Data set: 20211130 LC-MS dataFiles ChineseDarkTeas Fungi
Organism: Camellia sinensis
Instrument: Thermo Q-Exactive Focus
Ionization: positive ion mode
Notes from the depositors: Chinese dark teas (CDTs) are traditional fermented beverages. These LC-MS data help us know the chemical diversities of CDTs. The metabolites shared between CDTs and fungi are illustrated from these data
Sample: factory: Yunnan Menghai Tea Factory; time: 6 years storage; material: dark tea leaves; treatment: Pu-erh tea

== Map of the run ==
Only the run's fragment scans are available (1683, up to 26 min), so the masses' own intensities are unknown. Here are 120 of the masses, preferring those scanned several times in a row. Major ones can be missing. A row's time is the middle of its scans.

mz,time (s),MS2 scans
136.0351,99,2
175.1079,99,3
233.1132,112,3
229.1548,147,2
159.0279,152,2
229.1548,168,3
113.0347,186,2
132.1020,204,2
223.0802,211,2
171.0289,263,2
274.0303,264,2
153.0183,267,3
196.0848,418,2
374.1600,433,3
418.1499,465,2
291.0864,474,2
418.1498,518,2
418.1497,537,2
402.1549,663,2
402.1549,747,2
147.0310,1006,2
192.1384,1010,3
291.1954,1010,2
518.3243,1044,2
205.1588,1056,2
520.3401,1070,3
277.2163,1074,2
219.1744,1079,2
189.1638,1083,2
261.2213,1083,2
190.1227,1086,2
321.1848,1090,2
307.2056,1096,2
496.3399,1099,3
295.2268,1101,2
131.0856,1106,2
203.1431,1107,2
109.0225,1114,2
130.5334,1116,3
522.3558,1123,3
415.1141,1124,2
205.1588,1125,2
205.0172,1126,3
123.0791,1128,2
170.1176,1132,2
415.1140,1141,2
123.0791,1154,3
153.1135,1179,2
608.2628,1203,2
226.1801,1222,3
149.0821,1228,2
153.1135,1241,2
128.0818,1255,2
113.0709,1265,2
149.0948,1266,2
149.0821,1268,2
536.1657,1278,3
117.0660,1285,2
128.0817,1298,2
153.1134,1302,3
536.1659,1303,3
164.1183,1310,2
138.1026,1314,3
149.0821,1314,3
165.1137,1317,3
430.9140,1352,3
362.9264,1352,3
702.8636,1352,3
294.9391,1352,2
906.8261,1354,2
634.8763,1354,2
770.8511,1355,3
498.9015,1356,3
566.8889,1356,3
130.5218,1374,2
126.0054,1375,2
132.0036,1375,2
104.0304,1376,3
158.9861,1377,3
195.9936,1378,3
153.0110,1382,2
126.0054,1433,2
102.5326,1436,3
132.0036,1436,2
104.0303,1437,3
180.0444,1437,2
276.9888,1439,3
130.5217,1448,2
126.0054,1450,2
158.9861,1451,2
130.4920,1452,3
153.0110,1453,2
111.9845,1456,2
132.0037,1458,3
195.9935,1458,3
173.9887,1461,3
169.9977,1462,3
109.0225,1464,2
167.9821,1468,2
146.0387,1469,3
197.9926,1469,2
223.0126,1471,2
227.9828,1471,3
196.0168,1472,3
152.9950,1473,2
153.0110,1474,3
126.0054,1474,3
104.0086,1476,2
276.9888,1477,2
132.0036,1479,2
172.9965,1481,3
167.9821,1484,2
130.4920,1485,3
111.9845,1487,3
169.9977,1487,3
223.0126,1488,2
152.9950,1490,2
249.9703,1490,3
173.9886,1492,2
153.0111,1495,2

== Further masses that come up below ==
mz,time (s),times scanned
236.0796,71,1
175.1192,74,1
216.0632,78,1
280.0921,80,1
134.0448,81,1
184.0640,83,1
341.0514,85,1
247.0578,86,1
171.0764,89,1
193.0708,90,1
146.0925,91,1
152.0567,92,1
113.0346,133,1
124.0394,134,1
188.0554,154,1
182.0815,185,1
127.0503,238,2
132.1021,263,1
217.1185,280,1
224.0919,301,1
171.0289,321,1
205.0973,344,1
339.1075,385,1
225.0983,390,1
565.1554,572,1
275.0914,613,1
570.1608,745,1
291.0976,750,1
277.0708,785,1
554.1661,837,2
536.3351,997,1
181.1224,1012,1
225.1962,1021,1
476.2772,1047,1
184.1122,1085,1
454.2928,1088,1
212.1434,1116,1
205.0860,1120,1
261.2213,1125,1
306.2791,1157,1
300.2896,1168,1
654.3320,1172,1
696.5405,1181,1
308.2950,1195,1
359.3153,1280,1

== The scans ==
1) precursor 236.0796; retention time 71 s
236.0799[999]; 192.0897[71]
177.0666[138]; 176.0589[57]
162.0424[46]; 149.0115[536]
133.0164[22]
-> Tentatively Hercynine, C[N+](C)(C)C(Cc1cnc[nH]1)C(=O)[O-] (C9H15N3O2, [M+K]+). Class: Carboxylic acids and derivatives. Another ion of the same compound would help confirm this.
Peaks: 236.0799: C9H15KN3O2+ (precursor) | 192.0897: C8H15KN3+ | 176.0589: C7H11KN3+ | 162.0424: C6H9KN3+ | 149.0115: C5H6KN2O+ | 133.0164: C5H6KN2+

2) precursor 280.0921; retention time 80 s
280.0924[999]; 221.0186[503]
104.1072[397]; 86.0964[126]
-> C8H20NO6P, seen as [M+Na]+; assigned to Glycero-3-phosphocholine, C[N+](C)(C)CCOP(=O)([O-])OCC(O)CO. Class: Glycerophospholipids.
Peaks: 280.0924: C8H20NNaO6P+ (precursor) | 221.0186: C5H11NaO6P+ (piece *CCOP(=O)([O-])OCC(O)CO) | 104.1072: C5H14NO+ choline | 86.0964: C5H12N+
Ranked candidates for C8H20NO6P [M+Na]+: Glycero-3-phosphocholine, C[N+](C)(C)CCOP(=O)([O-])OCC(O)CO (0.98) | other (0.02)

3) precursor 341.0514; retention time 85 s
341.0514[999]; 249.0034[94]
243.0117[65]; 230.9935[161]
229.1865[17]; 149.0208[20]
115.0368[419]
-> Tentatively O=S(=O)(O)CC1OC(OCC(O)CO)C(O)C(O)C1O or a related isomer (C9H18O10S, [M+Na]+).
Peaks: 341.0514: C9H18NaO10S+ (precursor) | 249.0034: C6H10NaO7S+ | 115.0368: C3H8NaO3+

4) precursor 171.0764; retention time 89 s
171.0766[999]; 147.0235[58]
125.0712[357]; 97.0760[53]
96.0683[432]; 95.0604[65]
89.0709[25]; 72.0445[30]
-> Tentatively 1-methyl-5-imidazolelactic acid, Cn1cncc1CC(O)C(=O)O (C7H10N2O3, [M+H]+). Class: Azoles.
Peaks: 171.0766: C7H11N2O3+ (precursor) | 125.0712: C6H9N2O+ | 97.0760: C5H9N2+ | 95.0604: C5H7N2+ | 89.0709: C3H9N2O+ | 72.0445: C3H6NO+
Ranked candidates for C7H10N2O3 [M+H]+: 1-methyl-5-imidazolelactic acid, Cn1cncc1CC(O)C(=O)O (0.56) | 2-hydroxy-3-(1-methylimidazol-4-yl)propanoic acid, Cn1cnc(CC(O)C(=O)O)c1 (0.07) | other (0.37)

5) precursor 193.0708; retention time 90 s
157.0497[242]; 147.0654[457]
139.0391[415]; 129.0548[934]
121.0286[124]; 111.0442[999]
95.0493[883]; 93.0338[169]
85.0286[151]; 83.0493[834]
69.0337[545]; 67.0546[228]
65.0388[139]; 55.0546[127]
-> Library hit: Quinic acid; C7H12O6; [M+H]+; O=C(O)C1(O)CC(O)C(O)C(O)C1. Compound class: Organooxygen compounds.
Peaks: 157.0497: C7H9O4+ | 147.0654: C6H11O4+ | 139.0391: C7H7O3+ | 129.0548: C6H9O3+ | 121.0286: C7H5O2+ | 111.0442: C6H7O2+ | 95.0493: C6H7O+ | 93.0338: C6H5O+ | 85.0286: C4H5O2+ | 83.0493: C5H7O+ | 69.0337: C4H5O+ | 67.0546: C5H7+ | 65.0388: C5H5+ | 55.0546: C4H7+

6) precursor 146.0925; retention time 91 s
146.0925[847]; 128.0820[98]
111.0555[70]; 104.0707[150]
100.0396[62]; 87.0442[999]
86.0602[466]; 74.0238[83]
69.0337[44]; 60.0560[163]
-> Neutral formula C5H11N3O2 ([M+H]+); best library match 4-guanidinobutanoic acid, SMILES N=C(N)NCCCC(=O)O.
Peaks: 146.0925: C5H12N3O2+ (precursor) | 128.0820: C5H10N3O+ | 111.0555: C5H7N2O+ | 104.0707: C4H10NO2+ | 87.0442: C4H7O2+ (piece *CCCC(=O)O) | 86.0602: C4H8NO+ | 69.0337: C4H5O+

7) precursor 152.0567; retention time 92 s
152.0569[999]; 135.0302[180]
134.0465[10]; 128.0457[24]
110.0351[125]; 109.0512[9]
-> Level 2: guanine | C5H5N5O | [M+H]+ | Nc1nc(=O)c2[nH]cnc2[nH]1. Belongs to Organoheterocyclic compounds / Imidazopyrimidines.
Peaks: 152.0569: C5H6N5O+ (precursor) | 135.0302: C5H3N4O+ | 134.0465: C5H4N5+ | 110.0351: C4H4N3O+ | 109.0512: C4H5N4+

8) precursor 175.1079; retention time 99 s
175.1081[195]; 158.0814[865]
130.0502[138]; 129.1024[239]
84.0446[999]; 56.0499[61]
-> Likely Theanine, CCNC(=O)CCC(N)C(=O)O (C7H14N2O3, [M+H]+). Class: Carboxylic acids and derivatives.
Peaks: 175.1081: C7H15N2O3+ (precursor) | 158.0814: C7H12NO3+ | 130.0502: C5H8NO3+ | 129.1024: C6H13N2O+ | 84.0446: C4H6NO+ | 56.0499: C3H6N+
Ranked candidates for C7H14N2O3 [M+H]+: Theanine, CCNC(=O)CCC(N)C(=O)O (0.88) | other (0.12)

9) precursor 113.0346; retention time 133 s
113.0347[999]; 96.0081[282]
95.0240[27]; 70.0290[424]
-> Likely Uracil, O=c1cc[nH]c(=O)[nH]1 or a close isomer (C4H4N2O2, [M+H]+). Class: Diazines.
Peaks: 113.0347: C4H5N2O2+ (precursor) | 96.0081: C4H2NO2+ | 95.0240: C4H3N2O+ | 70.0290: C3H4NO+
Ranked candidates for C4H4N2O2 [M+H]+: Uracil, O=c1cc[nH]c(=O)[nH]1 (0.49) | other (0.51)

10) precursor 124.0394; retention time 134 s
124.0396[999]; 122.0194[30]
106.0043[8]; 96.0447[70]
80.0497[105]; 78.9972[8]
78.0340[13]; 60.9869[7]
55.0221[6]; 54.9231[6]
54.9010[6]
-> Likely nicotinic acid, O=C(O)c1cccnc1 (C6H5NO2, [M+H]+). Class: Pyridines and derivatives.
Peaks: 124.0396: C6H6NO2+ (precursor) | 96.0447: C5H6NO+ | 80.0497: C5H6N+ | 78.0340: C5H4N+
Ranked candidates for C6H5NO2 [M+H]+: nicotinic acid, O=C(O)c1cccnc1 (0.85) | other (0.15)

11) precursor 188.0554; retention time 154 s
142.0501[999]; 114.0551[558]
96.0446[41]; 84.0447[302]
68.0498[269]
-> Tentatively 1-(carboxymethyl)-5-oxopyrrolidine-2-carboxylic acid, O=C(O)CN1C(=O)CCC1C(=O)O (C7H9NO5, [M+H]+). Class: Carboxylic acids and derivatives.
Peaks: 142.0501: C6H8NO3+ | 114.0551: C5H8NO2+ | 96.0446: C5H6NO+ | 84.0447: C4H6NO+ | 68.0498: C4H6N+
Ranked candidates for C7H9NO5 [M+H]+: 1-(carboxymethyl)-5-oxopyrrolidine-2-carboxylic acid, O=C(O)CN1C(=O)CCC1C(=O)O (0.51) | O=C(O)C(=O)C1CNC(C(=O)O)C1 (in silico) (0.04) | other (0.45)

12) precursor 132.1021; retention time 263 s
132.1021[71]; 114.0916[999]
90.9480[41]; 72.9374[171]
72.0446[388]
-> Tentatively 4-hydroxy-N,N-dimethylbutanamide, CN(C)C(=O)CCCO or a related isomer (C6H13NO2, [M+H]+).
Peaks: 132.1021: C6H14NO2+ (precursor) | 114.0916: C6H12NO+ | 72.0446: C3H6NO+

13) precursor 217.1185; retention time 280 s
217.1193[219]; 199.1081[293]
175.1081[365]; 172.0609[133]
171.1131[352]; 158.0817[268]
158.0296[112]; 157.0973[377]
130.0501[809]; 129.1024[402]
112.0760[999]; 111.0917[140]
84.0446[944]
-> Tentatively N-acetyltheanine, CCNC(=O)CCC(NC(C)=O)C(=O)O (C9H16N2O4, [M+H]+). Class: Carboxylic acids and derivatives.
Peaks: 217.1193: C9H17N2O4+ (precursor) | 199.1081: C9H15N2O3+ | 175.1081: C7H15N2O3+ | 172.0609: C7H10NO4+ | 171.1131: C8H15N2O2+ | 158.0817: C7H12NO3+ | 157.0973: C7H13N2O2+ | 130.0501: C5H8NO3+ | 129.1024: C6H13N2O+ | 112.0760: C6H10NO+ | 111.0917: C6H11N2+ | 84.0446: C4H6NO+
Ranked candidates for C9H16N2O4 [M+H]+: N-acetyltheanine, CCNC(=O)CCC(NC(C)=O)C(=O)O (0.54) | other (0.46)

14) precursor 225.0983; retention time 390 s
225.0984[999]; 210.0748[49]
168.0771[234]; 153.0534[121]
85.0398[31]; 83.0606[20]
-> Likely Theacrine, Cn1c(=O)c2c(n(C)c1=O)n(C)c(=O)n2C (C9H12N4O3, [M+H]+).
Peaks: 225.0984: C9H13N4O3+ (precursor) | 210.0748: C8H10N4O3+• | 168.0771: C7H10N3O2+ | 153.0534: C6H7N3O2+• | 85.0398: C3H5N2O+ | 83.0606: C4H7N2+
Ranked candidates for C9H12N4O3 [M+H]+: Theacrine, Cn1c(=O)c2c(n(C)c1=O)n(C)c(=O)n2C (0.74) | other (0.26)

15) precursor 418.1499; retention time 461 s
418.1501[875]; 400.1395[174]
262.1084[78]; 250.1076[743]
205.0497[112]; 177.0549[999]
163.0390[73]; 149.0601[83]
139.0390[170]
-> Level 3: C21H23NO8 | [M+H]+ | N-ethyl-2-pyrrolidinone substituted flavan-3-ols (three hydroxy groups on B-ring) or isomer | CCN1C(=O)CCC1c1c(O)cc(O)c2c1OC(c1cc(O)c(O)c(O)c1)C(O)C2. Class: Phenylpropanoids and polyketides / Flavonoids.
Peaks: 418.1501: C21H24NO8+ (precursor) | 250.1076: C13H16NO4+ | 205.0497: C11H9O4+ | 177.0549: C10H9O3+ | 163.0390: C9H7O3+ | 139.0390: C7H7O3+

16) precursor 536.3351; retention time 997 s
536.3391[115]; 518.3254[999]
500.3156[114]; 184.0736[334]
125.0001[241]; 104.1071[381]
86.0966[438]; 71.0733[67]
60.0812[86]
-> A weak lead: LPC 18:2;O, C26H50NO8P, [M+H]+.
Peaks: 536.3391: C26H51NO8P+ (precursor) | 518.3254: C26H49NO7P+ | 500.3156: C26H47NO6P+ | 184.0736: C5H15NO4P+ | 125.0001: C2H6O4P+ | 104.1071: C5H14NO+ | 86.0966: C5H12N+ | 60.0812: C3H10N+

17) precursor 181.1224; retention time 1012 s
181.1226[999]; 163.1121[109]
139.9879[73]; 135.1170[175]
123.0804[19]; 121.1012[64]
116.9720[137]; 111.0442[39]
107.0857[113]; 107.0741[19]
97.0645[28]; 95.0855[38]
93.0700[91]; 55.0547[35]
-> Likely Dihydroactinidiolide, CC1(C)CCCC2(C)OC(=O)C=C12 (C11H16O2, [M+H]+). Class: Benzofurans.
Peaks: 181.1226: C11H17O2+ (precursor) | 163.1121: C11H15O+ | 135.1170: C10H15+ | 123.0804: C8H11O+ | 121.1012: C9H13+ | 111.0442: C6H7O2+ | 107.0857: C8H11+ | 97.0645: C6H9O+ | 95.0855: C7H11+ | 93.0700: C7H9+ | 55.0547: C4H7+
Ranked candidates for C11H16O2 [M+H]+: Dihydroactinidiolide, CC1(C)CCCC2(C)OC(=O)C=C12 (0.81) | other (0.19)

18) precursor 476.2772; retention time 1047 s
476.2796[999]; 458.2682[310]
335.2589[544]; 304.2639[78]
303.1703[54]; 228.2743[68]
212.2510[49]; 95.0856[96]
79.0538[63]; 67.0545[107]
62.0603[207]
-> Lipid: LPE 18:3 (C23H42NO7P, [M+H]+).
Peaks: 476.2796: C23H43NO7P+ (precursor) | 458.2682: C23H41NO6P+ | 335.2589: C21H35O3+ | 304.2639: C20H34NO+ | 95.0856: C7H11+ | 79.0538: C6H7+ | 67.0545: C5H7+ | 62.0603: C2H8NO+

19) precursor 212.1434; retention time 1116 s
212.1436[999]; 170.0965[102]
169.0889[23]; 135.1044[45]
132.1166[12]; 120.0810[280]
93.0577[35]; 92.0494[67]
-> Tentatively N-phenyl-4-propan-2-ylaniline, CC(C)c1ccc(Nc2ccccc2)cc1 (C15H17N, [M+H]+).
Peaks: 212.1436: C15H18N+ (precursor) | 170.0965: C12H12N+ | 135.1044: C9H13N+• | 120.0810: C8H10N+ | 93.0577: C6H7N+• | 92.0494: C6H6N+
Ranked candidates for C15H17N [M+H]+: N-phenyl-4-propan-2-ylaniline, CC(C)c1ccc(Nc2ccccc2)cc1 (0.68) | other (0.32)

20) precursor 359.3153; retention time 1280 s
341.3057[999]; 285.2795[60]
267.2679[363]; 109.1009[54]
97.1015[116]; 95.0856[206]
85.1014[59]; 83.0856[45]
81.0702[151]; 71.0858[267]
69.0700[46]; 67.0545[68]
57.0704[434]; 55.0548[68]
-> Probably MG 18:0, C21H42O4, as [M+H]+.
Peaks: 341.3057: C21H41O3+ | 285.2795: C18H37O2+ | 267.2679: C18H35O+ | 109.1009: C8H13+ | 97.1015: C7H13+ | 95.0856: C7H11+ | 85.1014: C6H13+ | 83.0856: C6H11+ | 81.0702: C6H9+ | 71.0858: C5H11+ | 69.0700: C5H9+ | 67.0545: C5H7+ | 57.0704: C4H9+ | 55.0548: C4H7+

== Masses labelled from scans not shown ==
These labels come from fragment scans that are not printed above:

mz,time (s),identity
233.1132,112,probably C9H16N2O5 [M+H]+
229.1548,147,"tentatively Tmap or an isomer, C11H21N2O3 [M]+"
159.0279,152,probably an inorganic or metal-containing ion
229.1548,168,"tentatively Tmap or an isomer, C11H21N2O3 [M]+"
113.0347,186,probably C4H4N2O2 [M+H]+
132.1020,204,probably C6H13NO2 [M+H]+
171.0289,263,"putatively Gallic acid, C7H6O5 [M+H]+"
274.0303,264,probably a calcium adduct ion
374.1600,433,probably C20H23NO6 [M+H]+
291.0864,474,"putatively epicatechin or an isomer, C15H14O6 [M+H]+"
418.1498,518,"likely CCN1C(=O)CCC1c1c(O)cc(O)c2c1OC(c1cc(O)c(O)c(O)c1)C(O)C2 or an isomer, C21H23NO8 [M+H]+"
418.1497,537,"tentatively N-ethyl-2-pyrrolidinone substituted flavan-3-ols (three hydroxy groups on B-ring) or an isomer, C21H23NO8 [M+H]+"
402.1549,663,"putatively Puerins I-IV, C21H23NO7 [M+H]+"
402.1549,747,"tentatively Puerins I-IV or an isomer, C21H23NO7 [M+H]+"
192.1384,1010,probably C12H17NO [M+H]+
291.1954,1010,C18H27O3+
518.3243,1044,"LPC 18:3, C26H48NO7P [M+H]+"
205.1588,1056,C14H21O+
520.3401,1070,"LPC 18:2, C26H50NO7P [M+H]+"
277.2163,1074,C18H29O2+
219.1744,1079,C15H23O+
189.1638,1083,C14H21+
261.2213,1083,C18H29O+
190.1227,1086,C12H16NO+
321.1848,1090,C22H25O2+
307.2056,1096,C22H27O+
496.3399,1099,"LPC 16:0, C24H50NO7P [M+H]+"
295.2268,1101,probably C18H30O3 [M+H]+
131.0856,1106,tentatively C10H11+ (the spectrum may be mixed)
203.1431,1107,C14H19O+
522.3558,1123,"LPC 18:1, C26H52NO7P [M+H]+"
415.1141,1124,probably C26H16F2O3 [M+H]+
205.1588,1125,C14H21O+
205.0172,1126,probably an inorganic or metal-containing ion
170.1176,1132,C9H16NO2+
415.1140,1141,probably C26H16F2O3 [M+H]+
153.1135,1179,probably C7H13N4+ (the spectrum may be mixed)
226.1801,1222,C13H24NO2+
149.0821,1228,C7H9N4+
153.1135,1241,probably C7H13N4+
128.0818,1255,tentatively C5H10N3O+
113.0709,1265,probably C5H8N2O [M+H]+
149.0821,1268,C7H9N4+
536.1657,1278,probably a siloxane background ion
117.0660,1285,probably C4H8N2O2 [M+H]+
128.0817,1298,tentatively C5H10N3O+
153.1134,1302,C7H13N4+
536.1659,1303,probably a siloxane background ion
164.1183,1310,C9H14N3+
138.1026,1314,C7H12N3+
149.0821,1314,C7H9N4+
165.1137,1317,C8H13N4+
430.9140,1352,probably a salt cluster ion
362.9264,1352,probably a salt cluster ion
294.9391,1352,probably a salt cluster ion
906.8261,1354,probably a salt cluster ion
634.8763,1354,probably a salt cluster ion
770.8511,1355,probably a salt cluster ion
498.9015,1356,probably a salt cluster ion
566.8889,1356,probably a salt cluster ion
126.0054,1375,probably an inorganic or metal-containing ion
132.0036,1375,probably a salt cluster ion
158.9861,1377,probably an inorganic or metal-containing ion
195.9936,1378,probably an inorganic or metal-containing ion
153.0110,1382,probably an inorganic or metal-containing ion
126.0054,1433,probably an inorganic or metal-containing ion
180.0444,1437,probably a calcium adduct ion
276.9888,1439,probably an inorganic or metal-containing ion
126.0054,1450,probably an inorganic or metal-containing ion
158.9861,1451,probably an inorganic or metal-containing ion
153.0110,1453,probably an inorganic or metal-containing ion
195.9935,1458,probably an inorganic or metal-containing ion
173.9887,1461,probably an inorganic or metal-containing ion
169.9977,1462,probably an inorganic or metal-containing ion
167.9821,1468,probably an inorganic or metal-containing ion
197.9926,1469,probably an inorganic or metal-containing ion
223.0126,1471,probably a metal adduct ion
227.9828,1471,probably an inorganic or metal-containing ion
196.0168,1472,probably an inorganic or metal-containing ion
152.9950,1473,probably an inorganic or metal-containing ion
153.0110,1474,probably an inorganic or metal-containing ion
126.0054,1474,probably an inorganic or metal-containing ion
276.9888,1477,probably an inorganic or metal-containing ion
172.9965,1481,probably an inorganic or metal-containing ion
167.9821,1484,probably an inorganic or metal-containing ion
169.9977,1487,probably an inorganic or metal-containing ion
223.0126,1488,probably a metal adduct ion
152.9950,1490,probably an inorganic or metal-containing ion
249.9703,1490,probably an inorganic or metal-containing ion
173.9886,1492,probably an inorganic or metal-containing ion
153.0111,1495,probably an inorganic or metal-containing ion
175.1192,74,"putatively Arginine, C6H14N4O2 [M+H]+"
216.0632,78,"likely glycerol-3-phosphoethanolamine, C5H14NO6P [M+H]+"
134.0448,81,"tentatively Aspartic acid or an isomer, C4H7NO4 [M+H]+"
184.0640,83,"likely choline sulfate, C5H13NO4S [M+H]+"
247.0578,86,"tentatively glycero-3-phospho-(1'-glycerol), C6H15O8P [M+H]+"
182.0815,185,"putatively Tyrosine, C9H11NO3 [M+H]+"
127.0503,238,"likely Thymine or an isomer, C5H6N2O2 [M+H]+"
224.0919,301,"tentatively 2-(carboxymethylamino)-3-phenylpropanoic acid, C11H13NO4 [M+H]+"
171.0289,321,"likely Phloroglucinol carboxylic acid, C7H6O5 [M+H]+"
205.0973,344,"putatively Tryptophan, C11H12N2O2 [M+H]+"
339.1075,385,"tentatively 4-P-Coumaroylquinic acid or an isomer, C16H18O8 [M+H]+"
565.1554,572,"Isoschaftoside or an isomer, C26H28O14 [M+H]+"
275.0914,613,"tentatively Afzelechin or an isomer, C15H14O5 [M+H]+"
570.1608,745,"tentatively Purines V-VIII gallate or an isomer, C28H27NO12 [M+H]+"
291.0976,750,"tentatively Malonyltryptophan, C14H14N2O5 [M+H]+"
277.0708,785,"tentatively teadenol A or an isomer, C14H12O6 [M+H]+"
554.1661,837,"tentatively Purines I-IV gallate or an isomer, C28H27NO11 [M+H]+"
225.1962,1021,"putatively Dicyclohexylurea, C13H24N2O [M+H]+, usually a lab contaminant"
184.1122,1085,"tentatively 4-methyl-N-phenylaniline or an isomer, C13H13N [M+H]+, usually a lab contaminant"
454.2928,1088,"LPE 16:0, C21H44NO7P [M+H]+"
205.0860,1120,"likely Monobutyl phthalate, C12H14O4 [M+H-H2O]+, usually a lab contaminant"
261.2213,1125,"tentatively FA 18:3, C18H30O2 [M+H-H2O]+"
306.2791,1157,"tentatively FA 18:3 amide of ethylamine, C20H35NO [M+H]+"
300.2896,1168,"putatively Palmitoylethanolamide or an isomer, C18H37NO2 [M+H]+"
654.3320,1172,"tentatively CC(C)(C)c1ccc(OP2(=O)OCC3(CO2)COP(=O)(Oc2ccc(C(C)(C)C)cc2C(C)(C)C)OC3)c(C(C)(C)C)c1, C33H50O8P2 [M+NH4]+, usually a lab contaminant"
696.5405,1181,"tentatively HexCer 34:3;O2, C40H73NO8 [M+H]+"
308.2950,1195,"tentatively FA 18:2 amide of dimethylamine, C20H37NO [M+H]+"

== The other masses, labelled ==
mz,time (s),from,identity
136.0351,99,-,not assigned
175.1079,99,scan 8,"likely Theanine, C7H14N2O3 [M+H]+"
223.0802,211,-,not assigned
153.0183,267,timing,probably [M+H-H2O]+ of the molecule that gives 171.0289 (putatively Gallic acid)
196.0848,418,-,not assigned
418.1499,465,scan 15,"tentatively N-ethyl-2-pyrrolidinone substituted flavan-3-ols (three hydroxy groups on B-ring) or an isomer, C21H23NO8 [M+H]+"
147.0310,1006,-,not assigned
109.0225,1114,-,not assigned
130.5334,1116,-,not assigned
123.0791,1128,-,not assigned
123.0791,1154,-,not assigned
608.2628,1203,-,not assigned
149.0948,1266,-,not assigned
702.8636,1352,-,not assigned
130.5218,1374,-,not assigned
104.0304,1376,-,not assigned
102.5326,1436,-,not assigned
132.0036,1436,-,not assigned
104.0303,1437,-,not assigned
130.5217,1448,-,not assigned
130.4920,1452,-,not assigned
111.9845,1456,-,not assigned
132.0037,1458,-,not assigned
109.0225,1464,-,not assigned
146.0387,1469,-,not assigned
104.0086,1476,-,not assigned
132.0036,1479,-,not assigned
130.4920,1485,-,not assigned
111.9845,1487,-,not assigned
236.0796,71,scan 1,"tentatively Hercynine, C9H15N3O2 [M+K]+"
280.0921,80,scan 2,"Glycero-3-phosphocholine, C8H20NO6P [M+Na]+"
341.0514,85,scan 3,"tentatively O=S(=O)(O)CC1OC(OCC(O)CO)C(O)C(O)C1O or an isomer, C9H18O10S [M+Na]+"
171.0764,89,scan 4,"tentatively 1-methyl-5-imidazolelactic acid, C7H10N2O3 [M+H]+"
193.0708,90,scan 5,"putatively Quinic acid, C7H12O6 [M+H]+"
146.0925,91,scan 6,"putatively 4-guanidinobutanoic acid, C5H11N3O2 [M+H]+"
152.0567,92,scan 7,"putatively guanine, C5H5N5O [M+H]+"
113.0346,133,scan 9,"likely Uracil or an isomer, C4H4N2O2 [M+H]+"
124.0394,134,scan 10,"likely nicotinic acid, C6H5NO2 [M+H]+"
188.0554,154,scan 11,"tentatively 1-(carboxymethyl)-5-oxopyrrolidine-2-carboxylic acid, C7H9NO5 [M+H]+"
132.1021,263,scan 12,"tentatively 4-hydroxy-N,N-dimethylbutanamide or an isomer, C6H13NO2 [M+H]+"
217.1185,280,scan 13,"tentatively N-acetyltheanine, C9H16N2O4 [M+H]+"
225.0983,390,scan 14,"likely Theacrine, C9H12N4O3 [M+H]+"
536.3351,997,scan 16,"tentatively LPC 18:2;O, C26H50NO8P [M+H]+"
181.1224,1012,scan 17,"likely Dihydroactinidiolide, C11H16O2 [M+H]+"
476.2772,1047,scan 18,"LPE 18:3, C23H42NO7P [M+H]+"
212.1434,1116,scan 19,"tentatively N-phenyl-4-propan-2-ylaniline, C15H17N [M+H]+, usually a lab contaminant"
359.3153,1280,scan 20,"likely MG 18:0, C21H42O4 [M+H]+"

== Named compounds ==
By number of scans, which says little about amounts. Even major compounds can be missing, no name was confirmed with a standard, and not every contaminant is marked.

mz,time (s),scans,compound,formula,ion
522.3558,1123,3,LPC 18:1,C26H52NO7P,[M+H]+
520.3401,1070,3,LPC 18:2,C26H50NO7P,[M+H]+
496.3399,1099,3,LPC 16:0,C24H50NO7P,[M+H]+
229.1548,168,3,tentatively Tmap or an isomer,C11H21N2O3,[M]+
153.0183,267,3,putatively Gallic acid,C7H6O5,probably [M+H-H2O]+
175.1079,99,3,likely Theanine,C7H14N2O3,[M+H]+
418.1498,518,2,likely CCN1C(=O)CCC1c1c(O)cc(O)c2c1OC(c1cc(O)c(O)c(O)c1)C(O)C2 or an isomer,C21H23NO8,[M+H]+
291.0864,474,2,putatively epicatechin or an isomer,C15H14O6,[M+H]+
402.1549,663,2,putatively Puerins I-IV,C21H23NO7,[M+H]+
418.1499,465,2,tentatively N-ethyl-2-pyrrolidinone substituted flavan-3-ols (three hydroxy groups on B-ring) or an isomer,C21H23NO8,[M+H]+
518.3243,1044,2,LPC 18:3,C26H48NO7P,[M+H]+
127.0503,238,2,likely Thymine or an isomer,C5H6N2O2,[M+H]+
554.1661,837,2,tentatively Purines I-IV gallate or an isomer,C28H27NO11,[M+H]+
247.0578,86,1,tentatively glycero-3-phospho-(1'-glycerol),C6H15O8P,[M+H]+
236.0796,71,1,tentatively Hercynine,C9H15N3O2,[M+K]+
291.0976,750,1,tentatively Malonyltryptophan,C14H14N2O5,[M+H]+
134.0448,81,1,tentatively Aspartic acid or an isomer,C4H7NO4,[M+H]+
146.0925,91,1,putatively 4-guanidinobutanoic acid,C5H11N3O2,[M+H]+
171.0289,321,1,likely Phloroglucinol carboxylic acid,C7H6O5,[M+H]+
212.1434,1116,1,"tentatively N-phenyl-4-propan-2-ylaniline, usually a lab contaminant",C15H17N,[M+H]+
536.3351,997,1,tentatively LPC 18:2;O,C26H50NO8P,[M+H]+
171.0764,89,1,tentatively 1-methyl-5-imidazolelactic acid,C7H10N2O3,[M+H]+
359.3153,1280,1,likely MG 18:0,C21H42O4,[M+H]+
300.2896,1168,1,putatively Palmitoylethanolamide or an isomer,C18H37NO2,[M+H]+
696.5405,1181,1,tentatively HexCer 34:3;O2,C40H73NO8,[M+H]+
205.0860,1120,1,"likely Monobutyl phthalate, usually a lab contaminant",C12H14O4,[M+H-H2O]+
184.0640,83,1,likely choline sulfate,C5H13NO4S,[M+H]+
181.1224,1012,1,likely Dihydroactinidiolide,C11H16O2,[M+H]+
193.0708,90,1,putatively Quinic acid,C7H12O6,[M+H]+
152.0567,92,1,putatively guanine,C5H5N5O,[M+H]+
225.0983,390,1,likely Theacrine,C9H12N4O3,[M+H]+
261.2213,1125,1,tentatively FA 18:3,C18H30O2,[M+H-H2O]+
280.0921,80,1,Glycero-3-phosphocholine,C8H20NO6P,[M+Na]+
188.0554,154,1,tentatively 1-(carboxymethyl)-5-oxopyrrolidine-2-carboxylic acid,C7H9NO5,[M+H]+
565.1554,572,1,Isoschaftoside or an isomer,C26H28O14,[M+H]+
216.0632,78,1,likely glycerol-3-phosphoethanolamine,C5H14NO6P,[M+H]+
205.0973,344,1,putatively Tryptophan,C11H12N2O2,[M+H]+
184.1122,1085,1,"tentatively 4-methyl-N-phenylaniline or an isomer, usually a lab contaminant",C13H13N,[M+H]+
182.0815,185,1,putatively Tyrosine,C9H11NO3,[M+H]+
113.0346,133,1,likely Uracil or an isomer,C4H4N2O2,[M+H]+
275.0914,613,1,tentatively Afzelechin or an isomer,C15H14O5,[M+H]+
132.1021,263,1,"tentatively 4-hydroxy-N,N-dimethylbutanamide or an isomer",C6H13NO2,[M+H]+
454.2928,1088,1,LPE 16:0,C21H44NO7P,[M+H]+
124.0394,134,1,likely nicotinic acid,C6H5NO2,[M+H]+
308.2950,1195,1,tentatively FA 18:2 amide of dimethylamine,C20H37NO,[M+H]+
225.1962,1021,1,"putatively Dicyclohexylurea, usually a lab contaminant",C13H24N2O,[M+H]+
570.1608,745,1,tentatively Purines V-VIII gallate or an isomer,C28H27NO12,[M+H]+
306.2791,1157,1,tentatively FA 18:3 amide of ethylamine,C20H35NO,[M+H]+
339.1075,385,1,tentatively 4-P-Coumaroylquinic acid or an isomer,C16H18O8,[M+H]+
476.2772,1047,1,LPE 18:3,C23H42NO7P,[M+H]+
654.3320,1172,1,"tentatively CC(C)(C)c1ccc(OP2(=O)OCC3(CO2)COP(=O)(Oc2ccc(C(C)(C)C)cc2C(C)(C)C)OC3)c(C(C)(C)C)c1, usually a lab contaminant",C33H50O8P2,[M+NH4]+
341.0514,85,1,tentatively O=S(=O)(O)CC1OC(OCC(O)CO)C(O)C(O)C1O or an isomer,C9H18O10S,[M+Na]+
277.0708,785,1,tentatively teadenol A or an isomer,C14H12O6,[M+H]+
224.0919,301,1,tentatively 2-(carboxymethylamino)-3-phenylpropanoic acid,C11H13NO4,[M+H]+
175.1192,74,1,putatively Arginine,C6H14N4O2,[M+H]+
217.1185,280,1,tentatively N-acetyltheanine,C9H16N2O4,[M+H]+